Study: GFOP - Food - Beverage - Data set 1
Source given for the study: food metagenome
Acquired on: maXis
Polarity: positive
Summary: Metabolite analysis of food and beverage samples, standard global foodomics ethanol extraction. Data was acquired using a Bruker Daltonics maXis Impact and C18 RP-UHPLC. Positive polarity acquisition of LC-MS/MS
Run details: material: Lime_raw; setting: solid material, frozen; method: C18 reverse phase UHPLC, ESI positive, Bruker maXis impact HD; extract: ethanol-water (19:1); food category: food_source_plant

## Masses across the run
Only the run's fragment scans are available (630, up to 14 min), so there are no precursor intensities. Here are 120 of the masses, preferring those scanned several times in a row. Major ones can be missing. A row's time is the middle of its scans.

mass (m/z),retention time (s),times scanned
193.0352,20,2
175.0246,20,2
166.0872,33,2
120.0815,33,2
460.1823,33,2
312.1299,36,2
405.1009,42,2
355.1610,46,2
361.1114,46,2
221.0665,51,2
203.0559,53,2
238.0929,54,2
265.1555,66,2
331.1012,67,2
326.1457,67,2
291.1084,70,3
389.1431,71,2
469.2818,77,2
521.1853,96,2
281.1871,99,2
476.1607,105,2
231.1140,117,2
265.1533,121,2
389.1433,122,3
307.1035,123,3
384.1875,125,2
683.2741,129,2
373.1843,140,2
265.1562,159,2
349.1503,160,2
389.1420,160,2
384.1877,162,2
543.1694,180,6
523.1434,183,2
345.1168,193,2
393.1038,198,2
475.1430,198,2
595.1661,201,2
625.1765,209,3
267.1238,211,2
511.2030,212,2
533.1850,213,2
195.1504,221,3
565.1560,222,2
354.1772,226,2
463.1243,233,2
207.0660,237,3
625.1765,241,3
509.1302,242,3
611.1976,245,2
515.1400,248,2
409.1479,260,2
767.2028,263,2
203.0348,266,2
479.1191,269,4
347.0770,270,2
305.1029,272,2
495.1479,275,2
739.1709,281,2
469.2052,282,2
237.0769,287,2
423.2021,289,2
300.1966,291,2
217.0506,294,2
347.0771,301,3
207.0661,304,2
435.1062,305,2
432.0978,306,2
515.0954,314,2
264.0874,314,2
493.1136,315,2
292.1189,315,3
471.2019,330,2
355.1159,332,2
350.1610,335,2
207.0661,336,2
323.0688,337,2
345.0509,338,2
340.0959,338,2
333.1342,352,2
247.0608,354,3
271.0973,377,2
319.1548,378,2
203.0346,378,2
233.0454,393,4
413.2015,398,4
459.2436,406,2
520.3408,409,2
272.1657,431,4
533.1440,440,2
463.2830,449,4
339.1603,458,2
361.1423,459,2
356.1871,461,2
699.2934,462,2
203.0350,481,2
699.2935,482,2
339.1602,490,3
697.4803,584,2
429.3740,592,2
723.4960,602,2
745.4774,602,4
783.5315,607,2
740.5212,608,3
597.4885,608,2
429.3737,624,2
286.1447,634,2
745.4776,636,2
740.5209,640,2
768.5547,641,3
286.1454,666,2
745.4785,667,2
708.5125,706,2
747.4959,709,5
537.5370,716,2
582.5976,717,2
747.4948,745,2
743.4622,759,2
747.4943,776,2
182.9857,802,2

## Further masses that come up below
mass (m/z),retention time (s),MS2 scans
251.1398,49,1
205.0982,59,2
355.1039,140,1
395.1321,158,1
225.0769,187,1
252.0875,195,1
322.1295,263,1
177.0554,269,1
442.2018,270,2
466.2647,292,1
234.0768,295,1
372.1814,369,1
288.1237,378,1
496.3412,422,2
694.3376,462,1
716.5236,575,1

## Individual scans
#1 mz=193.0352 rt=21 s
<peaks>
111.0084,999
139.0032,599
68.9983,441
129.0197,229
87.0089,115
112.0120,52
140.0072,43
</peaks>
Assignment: [M+H]+ of Citric acid (C6H8O7); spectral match. O=C(O)CC(O)(CC(=O)O)C(=O)O. (Organic acids and derivatives > Carboxylic acids and derivatives)

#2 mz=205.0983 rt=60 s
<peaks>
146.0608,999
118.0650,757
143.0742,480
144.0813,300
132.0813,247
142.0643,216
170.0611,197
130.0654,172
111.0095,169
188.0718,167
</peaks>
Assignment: Peaks explained: 146.0608 C9H8NO+, 144.0813 C10H10N+, 118.0650 C8H8N+. [M+H]+ of Tryptophan (C11H12N2O2); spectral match. [nH]1cc(CC(N)C(=O)O)c2ccccc12. Compound class: Indoles and derivatives.

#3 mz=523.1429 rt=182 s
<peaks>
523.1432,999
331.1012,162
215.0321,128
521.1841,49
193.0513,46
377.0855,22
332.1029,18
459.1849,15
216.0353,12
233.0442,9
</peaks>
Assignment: Fragment formulas: 331.1012 C12H20NaO9+, 215.0321 C10H8NaO4+. Likely COc1cc2ccc(=O)oc2cc1OC1OC(COC2OC(C)C(O)C(O)C2O)C(O)C(O)C1O or a close isomer (C22H28O13, [M+Na]+). Class: Coumarins and derivatives.

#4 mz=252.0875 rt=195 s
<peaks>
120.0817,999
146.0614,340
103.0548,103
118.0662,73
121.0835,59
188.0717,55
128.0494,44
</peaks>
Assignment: Peaks explained: 146.0614 C9H8NO+, 120.0817 C8H10N+. Tentatively n-carboxyacetyl-d-phenylalanine, O=C(O)CC(=O)NC(Cc1ccccc1)C(=O)O (C12H13NO5, [M+H]+).
Chance of each structure for C12H13NO5 [M+H]+: n-carboxyacetyl-d-phenylalanine, O=C(O)CC(=O)NC(Cc1ccccc1)C(=O)O: 0.52; none of these: 0.48

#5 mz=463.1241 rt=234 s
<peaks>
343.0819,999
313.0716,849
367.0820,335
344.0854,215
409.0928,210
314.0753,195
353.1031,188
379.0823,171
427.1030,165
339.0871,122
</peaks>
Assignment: Assigned product ions: 367.0820 C20H15O7+, 343.0819 C18H15O7+, 313.0716 C17H13O6+. [M+H]+, C22H22O11, c1cc(O)c(OC)cc1-c1cc(=O)c2c(O)c(C3OC(CO)C(O)C(O)C3O)c(O)cc2o1, Isoscoparin [level 2] Alternative with the same formula: Swertiajaponin (COc1cc2oc(-c3ccc(O)c(O)c3)cc(=O)c2c(O)c1C1OC(CO)C(O)C(O)C1O). Belongs to Flavonoids.

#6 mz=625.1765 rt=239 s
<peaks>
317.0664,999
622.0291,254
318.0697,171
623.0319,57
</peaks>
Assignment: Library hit: isorhamnetin-3-O-rutinoside; C28H32O16; [M+H]+; COc1cc(-c2oc3cc(O)cc(O)c3c(=O)c2OC2OC(COC3OC(C)C(O)C(O)C3O)C(O)C(O)C2O)ccc1O. Alternative with the same formula: Isorhamnetin 3-O-neohesperidoside (COc1cc(-c2oc3cc(O)cc(O)c3c(=O)c2OC2OC(CO)C(O)C(O)C2OC2OC(C)C(O)C(O)C2O)ccc1O). Compound class: Phenylpropanoids and polyketides / Flavonoids.

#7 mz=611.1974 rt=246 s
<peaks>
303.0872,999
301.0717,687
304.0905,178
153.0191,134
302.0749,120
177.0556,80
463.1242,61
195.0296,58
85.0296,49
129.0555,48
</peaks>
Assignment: Assigned product ions: 303.0872 C16H15O6+, 301.0717 C16H13O6+, 153.0191 C7H5O4+. Level 3: C28H34O15 | [M+H]+ | Hesperidin or isomer | OC1C(O)C(COC2OC(C)C(O)C(O)C2O)OC(Oc2cc(O)c3c(c2)OC(c2ccc(OC)c(O)c2)CC3=O)C1O Could also be Neohesperidin (COc1ccc(C2CC(=O)c3c(O)cc(OC4OC(CO)C(O)C(O)C4OC4OC(C)C(O)C(O)C4O)cc3O2)cc1O). (Flavonoids)

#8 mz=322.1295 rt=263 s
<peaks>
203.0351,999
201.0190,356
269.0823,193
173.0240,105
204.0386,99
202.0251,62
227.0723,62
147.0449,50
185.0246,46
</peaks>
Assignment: Assigned ions: 269.0823 C16H13O4+, 227.0723 C14H11O3+, 203.0351 C11H7O4+, 147.0449 C9H7O2+. Heraclenol, C16H16O6, [M+NH4]+, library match (level 2). SMILES c1coc2c(OCC(O)C(C)(C)O)c3oc(=O)ccc3cc12. Class: Coumarins and derivatives.

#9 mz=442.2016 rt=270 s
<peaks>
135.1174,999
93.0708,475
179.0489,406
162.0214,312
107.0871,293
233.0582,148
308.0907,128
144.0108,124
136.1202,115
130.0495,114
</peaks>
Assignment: Peaks explained: 135.1174 C10H15+, 93.0708 C7H9+. Level 3: C20H31N3O6S | [M+H]+ | C(=O)(CCC(NCC1=C(C)C=CCC1(C)C)C(=O)O)NC(CS)C(=O)NCC(=O)O or isomer

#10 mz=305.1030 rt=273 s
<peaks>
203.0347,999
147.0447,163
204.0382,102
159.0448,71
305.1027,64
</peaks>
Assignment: Assigned product ions: 203.0347 C11H7O4+, 159.0448 C10H7O2+, 147.0447 C9H7O2+. Level 2: Oxypeucedanin | C16H16O6 | [M+H]+ | CC(C)(O)C(O)COc1c2ccoc2cc2oc(=O)ccc12. Belongs to Phenylpropanoids and polyketides / Coumarins and derivatives.

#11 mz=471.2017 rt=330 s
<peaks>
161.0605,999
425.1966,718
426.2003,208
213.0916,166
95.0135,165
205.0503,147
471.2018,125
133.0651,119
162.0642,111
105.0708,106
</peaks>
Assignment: [M+H]+ of C26H30O8. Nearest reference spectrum Limonin, CC1(C)OC2CC(=O)OCC23C1CC(=O)C1(C)C3CCC2(C)C(c3ccoc3)OC(=O)C3OC321; the fit is partial, so an isomer is as likely. Class: Lipids and lipid-like molecules / Prenol lipids.

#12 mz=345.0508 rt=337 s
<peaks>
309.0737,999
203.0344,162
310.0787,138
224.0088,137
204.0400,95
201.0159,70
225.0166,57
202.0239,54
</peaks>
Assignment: Tentatively CC(C)(Cl)C(O)COc1c2occc2cc2ccc(=O)oc12 (C16H15ClO5, [M+Na]+). Class: Coumarins and derivatives. Another ion of the same compound would help confirm this.

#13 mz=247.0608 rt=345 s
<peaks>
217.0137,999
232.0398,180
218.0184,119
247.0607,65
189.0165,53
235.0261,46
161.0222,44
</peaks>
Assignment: Isopimpinellin, C13H10O5, [M+H]+, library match (level 2). SMILES COc1c2ccoc2c(OC)c2oc(=O)ccc12. Class: Phenylpropanoids and polyketides / Coumarins and derivatives.

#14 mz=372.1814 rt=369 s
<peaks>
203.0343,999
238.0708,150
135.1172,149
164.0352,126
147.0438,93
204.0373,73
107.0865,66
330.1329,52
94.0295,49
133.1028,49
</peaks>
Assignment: Assigned ions: 238.0708 C11H12NO5+, 203.0343 C11H7O4+, 164.0352 C8H6NO3+, 135.1172 C10H15+. Tentatively Notopterol, CC(C)=CC(O)CC(C)=CCOc1c2ccoc2cc2oc(=O)ccc12 (C21H22O5, [M+NH4]+).
Chance of each structure for C21H22O5 [M+NH4]+: Notopterol, CC(C)=CC(O)CC(C)=CCOc1c2ccoc2cc2oc(=O)ccc12: 0.58; Lansiumarin C, C=C(C)C(O)CCC(C)=CCOc1c2occc2cc2ccc(=O)oc12: 0.10; CC(=CCOc1c2ccoc2cc2oc(=O)ccc12)CC=CC(C)(C)O: 0.06; CC(=CCOc1c2occc2cc2ccc(=O)oc12)CC=CC(C)(C)O: 0.06; CC(=CCOc1c2occc2cc2ccc(=O)oc12)CCC1OC1(C)C: 0.03; none of these: 0.17

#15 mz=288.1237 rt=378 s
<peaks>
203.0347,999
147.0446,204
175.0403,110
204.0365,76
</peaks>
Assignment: Fragments: 203.0347 C11H7O4+, 175.0403 C10H7O3+, 147.0446 C9H7O2+. Tentatively Imperatorin, CC(C)=CCOc1c2occc2cc2ccc(=O)oc12 (C16H14O4, [M+NH4]+). Class: Coumarins and derivatives.
Chance of each structure for C16H14O4 [M+NH4]+: Imperatorin, CC(C)=CCOc1c2occc2cc2ccc(=O)oc12: 0.63; 9-(2-methylbut-3-en-2-yloxy)furo[3,2-g]chromen-7-one, C=CC(C)(C)Oc1c2occc2cc2ccc(=O)oc12: 0.11; isoimperatorin, CC(C)=CCOc1c2ccoc2cc2oc(=O)ccc12: 0.07; Lanatin, CC(C)=CCOc1cc2occc2c2oc(=O)ccc12: 0.06; none of these: 0.13

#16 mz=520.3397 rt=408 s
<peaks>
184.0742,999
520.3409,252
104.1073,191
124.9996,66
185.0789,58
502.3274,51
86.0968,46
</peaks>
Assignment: Peaks explained: 184.0742 C5H15NO4P+, 124.9996 C2H6O4P+, 104.1073 C5H14NO+, 86.0968 C5H12N+. Level 3: LPC 18:2 | C26H50NO7P | [M+H]+.

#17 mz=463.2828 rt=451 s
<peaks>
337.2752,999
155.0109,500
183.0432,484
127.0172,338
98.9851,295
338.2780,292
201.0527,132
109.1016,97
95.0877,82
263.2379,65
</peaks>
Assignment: Fragments: 337.2752 C21H37O3+, 201.0527 C5H14O6P+, 183.0432 C5H12O5P+, 155.0109 C3H8O5P+, 127.0172 C2H8O4P+, 98.9851 H4O4P+. [M+H]+ of C23H43O7P; a weak lead is CCCCCC=CCC=CCCCCCCCC(=O)OCC(O)COP(=O)(O)OCC or something close to it. Class: Glycerophospholipids.
Chance of each structure for C23H43O7P [M+H]+: CCCCCC=CCC=CCCCCCCCC(=O)OCC(O)COP(=O)(O)OCC: 0.41; CCCCCC=CCC=CCCCCCCCC(=O)OC(CO)COP(=O)(O)OCC (in silico): 0.05; none of these: 0.54

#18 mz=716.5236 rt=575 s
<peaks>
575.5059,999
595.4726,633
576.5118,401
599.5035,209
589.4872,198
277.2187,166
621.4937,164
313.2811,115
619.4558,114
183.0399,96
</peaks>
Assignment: Peaks explained: 595.4726 C32H68O7P+, 589.4872 C37H65O5+, 575.5059 C37H67O4+. Level 3: PE 34:2 | C39H74NO8P | [M+H]+.

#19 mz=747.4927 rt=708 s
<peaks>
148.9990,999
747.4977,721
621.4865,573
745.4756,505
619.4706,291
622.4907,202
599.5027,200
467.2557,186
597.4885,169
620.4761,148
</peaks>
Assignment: CCCCCC=CCC=CCCCCCCCC(=O)OCC(COP(=O)(O)OCC)OC(=O)CCCCCCCC=CCC=CCCCCC or a close isomer (C41H73O8P, [M+Na]+). Class: Glycerophospholipids.
Chance of each structure for C41H73O8P [M+Na]+: CCCCCC=CCC=CCCCCCCCC(=O)OCC(COP(=O)(O)OCC)OC(=O)CCCCCCCC=CCC=CCCCCC: 0.21; CCCCCC=CCC=CCC=CCC=CCCCC(=O)OC(COC(=O)CCCCCCCCCCCCCCC)COP(=O)(O)OCC: 0.09; CCCCC=CCC=CCCCCCCCC(=O)OCC(COP(=O)(O)OCC)OC(=O)CCCCCCCC=CCC=CCCCCCC: 0.03; none of these: 0.67

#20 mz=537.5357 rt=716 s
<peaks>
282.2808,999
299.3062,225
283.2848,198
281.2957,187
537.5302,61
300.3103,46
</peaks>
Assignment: Assigned ions: 299.3062 C18H39N2O+, 282.2808 C18H36NO+, 281.2957 C18H37N2+. [M+H]+ of C34H68N2O2; a weak lead is N-[2-(hexadecanoylamino)ethyl]hexadecanamide, CCCCCCCCCCCCCCCC(=O)NCCNC(=O)CCCCCCCCCCCCCCC or something close to it. Class: Fatty Acyls.

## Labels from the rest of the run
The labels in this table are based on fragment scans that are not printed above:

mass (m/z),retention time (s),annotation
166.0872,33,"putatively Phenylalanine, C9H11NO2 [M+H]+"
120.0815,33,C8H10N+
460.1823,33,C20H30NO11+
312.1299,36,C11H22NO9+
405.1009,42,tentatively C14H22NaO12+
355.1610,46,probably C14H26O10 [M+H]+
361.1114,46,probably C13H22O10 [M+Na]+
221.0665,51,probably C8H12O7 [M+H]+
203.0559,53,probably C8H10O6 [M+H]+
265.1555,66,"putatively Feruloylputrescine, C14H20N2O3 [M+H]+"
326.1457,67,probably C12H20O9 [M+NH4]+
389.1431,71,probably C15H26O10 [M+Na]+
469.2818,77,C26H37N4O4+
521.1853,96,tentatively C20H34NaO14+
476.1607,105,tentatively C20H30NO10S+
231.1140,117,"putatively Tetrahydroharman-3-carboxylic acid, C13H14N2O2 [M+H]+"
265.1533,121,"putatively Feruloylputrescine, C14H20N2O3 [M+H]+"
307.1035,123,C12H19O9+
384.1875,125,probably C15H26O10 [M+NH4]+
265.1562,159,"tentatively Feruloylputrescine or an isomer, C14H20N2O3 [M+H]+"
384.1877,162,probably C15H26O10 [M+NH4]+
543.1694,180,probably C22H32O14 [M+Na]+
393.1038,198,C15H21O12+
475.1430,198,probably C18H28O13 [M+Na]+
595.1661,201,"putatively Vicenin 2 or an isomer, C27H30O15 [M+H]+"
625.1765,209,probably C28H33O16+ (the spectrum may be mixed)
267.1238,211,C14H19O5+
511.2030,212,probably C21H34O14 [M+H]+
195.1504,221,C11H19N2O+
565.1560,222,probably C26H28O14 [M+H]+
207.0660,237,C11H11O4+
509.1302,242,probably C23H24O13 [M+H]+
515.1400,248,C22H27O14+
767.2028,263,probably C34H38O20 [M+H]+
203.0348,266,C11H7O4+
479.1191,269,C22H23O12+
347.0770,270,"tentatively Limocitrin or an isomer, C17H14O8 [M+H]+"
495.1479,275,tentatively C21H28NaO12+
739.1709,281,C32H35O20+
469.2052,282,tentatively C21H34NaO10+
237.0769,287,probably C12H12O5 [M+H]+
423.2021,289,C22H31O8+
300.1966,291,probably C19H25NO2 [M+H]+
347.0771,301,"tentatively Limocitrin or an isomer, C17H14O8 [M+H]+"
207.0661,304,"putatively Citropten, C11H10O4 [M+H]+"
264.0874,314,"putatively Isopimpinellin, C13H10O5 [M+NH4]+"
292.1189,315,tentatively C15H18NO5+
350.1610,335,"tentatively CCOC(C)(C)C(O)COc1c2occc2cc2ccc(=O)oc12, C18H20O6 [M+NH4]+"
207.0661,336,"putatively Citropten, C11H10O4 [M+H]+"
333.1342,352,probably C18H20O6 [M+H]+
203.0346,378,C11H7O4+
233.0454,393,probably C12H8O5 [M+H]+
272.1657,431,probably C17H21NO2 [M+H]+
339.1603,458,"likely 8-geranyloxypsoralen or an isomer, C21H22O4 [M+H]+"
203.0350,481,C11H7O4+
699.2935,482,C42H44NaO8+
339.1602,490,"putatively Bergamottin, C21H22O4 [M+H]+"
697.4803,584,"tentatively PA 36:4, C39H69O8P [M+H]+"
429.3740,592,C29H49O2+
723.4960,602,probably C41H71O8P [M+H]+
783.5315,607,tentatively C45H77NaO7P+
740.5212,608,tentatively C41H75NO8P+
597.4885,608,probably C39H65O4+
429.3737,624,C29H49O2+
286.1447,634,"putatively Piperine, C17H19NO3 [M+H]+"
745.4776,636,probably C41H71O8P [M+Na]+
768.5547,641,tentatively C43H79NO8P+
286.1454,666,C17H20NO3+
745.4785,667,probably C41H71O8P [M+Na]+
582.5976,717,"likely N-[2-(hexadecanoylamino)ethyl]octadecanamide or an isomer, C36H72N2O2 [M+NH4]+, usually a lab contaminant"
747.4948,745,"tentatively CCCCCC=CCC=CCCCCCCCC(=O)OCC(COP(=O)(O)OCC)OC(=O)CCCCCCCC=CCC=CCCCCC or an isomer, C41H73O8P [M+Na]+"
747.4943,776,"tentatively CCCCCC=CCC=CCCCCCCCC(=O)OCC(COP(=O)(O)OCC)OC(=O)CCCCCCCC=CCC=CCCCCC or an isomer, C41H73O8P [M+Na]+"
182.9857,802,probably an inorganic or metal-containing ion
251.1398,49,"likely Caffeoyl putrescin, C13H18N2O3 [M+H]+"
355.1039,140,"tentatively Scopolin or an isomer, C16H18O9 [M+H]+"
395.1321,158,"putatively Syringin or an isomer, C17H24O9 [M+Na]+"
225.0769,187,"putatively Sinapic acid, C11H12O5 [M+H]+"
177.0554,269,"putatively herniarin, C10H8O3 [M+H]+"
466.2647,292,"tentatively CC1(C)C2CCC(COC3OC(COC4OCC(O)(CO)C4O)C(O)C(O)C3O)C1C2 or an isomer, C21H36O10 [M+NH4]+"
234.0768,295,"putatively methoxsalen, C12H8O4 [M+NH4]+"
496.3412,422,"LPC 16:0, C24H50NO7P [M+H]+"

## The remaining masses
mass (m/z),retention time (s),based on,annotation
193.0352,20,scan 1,"putatively Citric acid, C6H8O7 [M+H]+"
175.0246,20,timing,probably [M+H-H2O]+ of the molecule that gives 193.0352 (putatively Citric acid)
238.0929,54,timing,probably [M+NH4]+ of the molecule that gives 221.0665 (C8H12O7)
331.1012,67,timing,probably [M+Na]+ of the molecule that gives 326.1457 (C12H20O9)
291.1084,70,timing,probably [M+H-H2O]+ of the molecule that gives 326.1457 (C12H20O9)
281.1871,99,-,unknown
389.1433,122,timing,probably [M+Na]+ of the molecule that gives 384.1875 (C15H26O10)
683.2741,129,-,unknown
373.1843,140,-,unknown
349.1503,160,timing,probably [M+H-H2O]+ of the molecule that gives 384.1877 (C15H26O10)
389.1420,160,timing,probably [M+Na]+ of the molecule that gives 384.1877 (C15H26O10)
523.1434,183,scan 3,"likely COc1cc2ccc(=O)oc2cc1OC1OC(COC2OC(C)C(O)C(O)C2O)C(O)C(O)C1O or an isomer, C22H28O13 [M+Na]+"
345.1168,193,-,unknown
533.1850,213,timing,probably [M+Na]+ of the molecule that gives 511.2030 (C21H34O14)
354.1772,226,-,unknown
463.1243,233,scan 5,"putatively Isoscoparin or an isomer, C22H22O11 [M+H]+"
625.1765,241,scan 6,"putatively isorhamnetin-3-O-rutinoside or an isomer, C28H32O16 [M+H]+"
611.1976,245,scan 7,"tentatively Hesperidin or an isomer, C28H34O15 [M+H]+"
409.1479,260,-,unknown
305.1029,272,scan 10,"putatively Oxypeucedanin, C16H16O6 [M+H]+"
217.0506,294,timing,probably [M+H]+ of the molecule that gives 234.0768 (putatively methoxsalen)
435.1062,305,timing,probably [2M+Na]+ of the molecule that gives 207.0661 (putatively Citropten)
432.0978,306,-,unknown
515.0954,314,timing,probably [2M+Na]+ of the molecule that gives 264.0874 (putatively Isopimpinellin)
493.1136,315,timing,probably [2M+H]+ of the molecule that gives 264.0874 (putatively Isopimpinellin)
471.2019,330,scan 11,"tentatively Limonin or an isomer, C26H30O8 [M+H]+"
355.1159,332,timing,probably [M+Na]+ of the molecule that gives 350.1610 (tentatively CCOC(C)(C)C(O)COc1c2occc2cc2ccc(=O)oc12)
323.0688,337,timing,probably [M+H]+ of the molecule that gives 345.0509 (tentatively CC(C)(Cl)C(O)COc1c2occc2cc2ccc(=O)oc12)
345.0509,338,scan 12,"tentatively CC(C)(Cl)C(O)COc1c2occc2cc2ccc(=O)oc12, C16H15ClO5 [M+Na]+"
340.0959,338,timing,probably [M+NH4]+ of the molecule that gives 345.0509 (tentatively CC(C)(Cl)C(O)COc1c2occc2cc2ccc(=O)oc12)
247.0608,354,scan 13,"putatively Isopimpinellin, C13H10O5 [M+H]+"
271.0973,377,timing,probably [M+H]+ of the molecule that gives 288.1237 (tentatively Imperatorin)
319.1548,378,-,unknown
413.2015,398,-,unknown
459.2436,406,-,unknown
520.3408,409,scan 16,"LPC 18:2, C26H50NO7P [M+H]+"
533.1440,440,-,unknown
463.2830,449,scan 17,"tentatively CCCCCC=CCC=CCCCCCCCC(=O)OCC(O)COP(=O)(O)OCC or an isomer, C23H43O7P [M+H]+"
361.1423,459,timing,probably [M+Na]+ of the molecule that gives 339.1603 (likely 8-geranyloxypsoralen or an isomer)
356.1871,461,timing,probably [M+NH4]+ of the molecule that gives 339.1603 (likely 8-geranyloxypsoralen or an isomer)
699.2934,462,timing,probably [2M+Na]+ of the molecule that gives 339.1603 (likely 8-geranyloxypsoralen or an isomer)
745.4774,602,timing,probably [M+Na]+ of the molecule that gives 723.4960 (C41H71O8P)
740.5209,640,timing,probably [M+NH4]+ of the molecule that gives 745.4776 (C41H71O8P)
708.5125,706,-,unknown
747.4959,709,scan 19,"CCCCCC=CCC=CCCCCCCCC(=O)OCC(COP(=O)(O)OCC)OC(=O)CCCCCCCC=CCC=CCCCCC or an isomer, C41H73O8P [M+Na]+"
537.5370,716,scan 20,"tentatively N-[2-(hexadecanoylamino)ethyl]hexadecanamide or an isomer, C34H68N2O2 [M+H]+, usually a lab contaminant"
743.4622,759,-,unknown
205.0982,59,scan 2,"putatively Tryptophan, C11H12N2O2 [M+H]+"
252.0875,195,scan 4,"tentatively n-carboxyacetyl-d-phenylalanine, C12H13NO5 [M+H]+"
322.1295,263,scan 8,"putatively Heraclenol, C16H16O6 [M+NH4]+"
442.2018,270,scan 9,"tentatively CC1=C(CNC(CCC(=O)NC(CS)C(=O)NCC(=O)O)C(=O)O)C(C)(C)CC=C1 or an isomer, C20H31N3O6S [M+H]+"
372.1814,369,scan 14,"tentatively Notopterol, C21H22O5 [M+NH4]+"
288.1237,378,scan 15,"tentatively Imperatorin, C16H14O4 [M+NH4]+"
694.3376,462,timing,probably [2M+NH4]+ of the molecule that gives 339.1603 (likely 8-geranyloxypsoralen or an isomer)
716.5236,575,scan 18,"PE 34:2, C39H74NO8P [M+H]+"

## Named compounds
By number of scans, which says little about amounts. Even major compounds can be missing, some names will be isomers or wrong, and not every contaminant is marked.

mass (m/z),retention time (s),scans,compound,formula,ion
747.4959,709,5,CCCCCC=CCC=CCCCCCCCC(=O)OCC(COP(=O)(O)OCC)OC(=O)CCCCCCCC=CCC=CCCCCC or an isomer,C41H73O8P,[M+Na]+
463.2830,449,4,tentatively CCCCCC=CCC=CCCCCCCCC(=O)OCC(O)COP(=O)(O)OCC or an isomer,C23H43O7P,[M+H]+
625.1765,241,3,putatively isorhamnetin-3-O-rutinoside or an isomer,C28H32O16,[M+H]+
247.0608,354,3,putatively Isopimpinellin,C13H10O5,[M+H]+
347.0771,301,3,tentatively Limocitrin or an isomer,C17H14O8,[M+H]+
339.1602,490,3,putatively Bergamottin,C21H22O4,[M+H]+
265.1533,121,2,putatively Feruloylputrescine,C14H20N2O3,[M+H]+
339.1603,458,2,likely 8-geranyloxypsoralen or an isomer,C21H22O4,[M+H]+
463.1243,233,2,putatively Isoscoparin or an isomer,C22H22O11,[M+H]+
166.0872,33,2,putatively Phenylalanine,C9H11NO2,[M+H]+
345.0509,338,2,tentatively CC(C)(Cl)C(O)COc1c2occc2cc2ccc(=O)oc12,C16H15ClO5,[M+Na]+
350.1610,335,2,tentatively CCOC(C)(C)C(O)COc1c2occc2cc2ccc(=O)oc12,C18H20O6,[M+NH4]+
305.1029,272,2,putatively Oxypeucedanin,C16H16O6,[M+H]+
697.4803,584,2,tentatively PA 36:4,C39H69O8P,[M+H]+
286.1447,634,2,putatively Piperine,C17H19NO3,[M+H]+
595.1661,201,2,putatively Vicenin 2 or an isomer,C27H30O15,[M+H]+
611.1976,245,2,tentatively Hesperidin or an isomer,C28H34O15,[M+H]+
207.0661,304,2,putatively Citropten,C11H10O4,[M+H]+
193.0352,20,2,putatively Citric acid,C6H8O7,[M+H]+
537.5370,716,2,"tentatively N-[2-(hexadecanoylamino)ethyl]hexadecanamide or an isomer, usually a lab contaminant",C34H68N2O2,[M+H]+
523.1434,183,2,likely COc1cc2ccc(=O)oc2cc1OC1OC(COC2OC(C)C(O)C(O)C2O)C(O)C(O)C1O or an isomer,C22H28O13,[M+Na]+
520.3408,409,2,LPC 18:2,C26H50NO7P,[M+H]+
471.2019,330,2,tentatively Limonin or an isomer,C26H30O8,[M+H]+
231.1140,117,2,putatively Tetrahydroharman-3-carboxylic acid,C13H14N2O2,[M+H]+
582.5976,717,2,"likely N-[2-(hexadecanoylamino)ethyl]octadecanamide or an isomer, usually a lab contaminant",C36H72N2O2,[M+NH4]+
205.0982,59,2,putatively Tryptophan,C11H12N2O2,[M+H]+
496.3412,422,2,LPC 16:0,C24H50NO7P,[M+H]+
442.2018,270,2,tentatively CC1=C(CNC(CCC(=O)NC(CS)C(=O)NCC(=O)O)C(=O)O)C(C)(C)CC=C1 or an isomer,C20H31N3O6S,[M+H]+
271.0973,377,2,tentatively Imperatorin,C16H14O4,probably [M+H]+
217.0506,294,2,putatively methoxsalen,C12H8O4,probably [M+H]+
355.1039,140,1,tentatively Scopolin or an isomer,C16H18O9,[M+H]+
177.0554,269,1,putatively herniarin,C10H8O3,[M+H]+
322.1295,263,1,putatively Heraclenol,C16H16O6,[M+NH4]+
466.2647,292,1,tentatively CC1(C)C2CCC(COC3OC(COC4OCC(O)(CO)C4O)C(O)C(O)C3O)C1C2 or an isomer,C21H36O10,[M+NH4]+
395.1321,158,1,putatively Syringin or an isomer,C17H24O9,[M+Na]+
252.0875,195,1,tentatively n-carboxyacetyl-d-phenylalanine,C12H13NO5,[M+H]+
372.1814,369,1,tentatively Notopterol,C21H22O5,[M+NH4]+
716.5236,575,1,PE 34:2,C39H74NO8P,[M+H]+
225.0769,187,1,putatively Sinapic acid,C11H12O5,[M+H]+
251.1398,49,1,likely Caffeoyl putrescin,C13H18N2O3,[M+H]+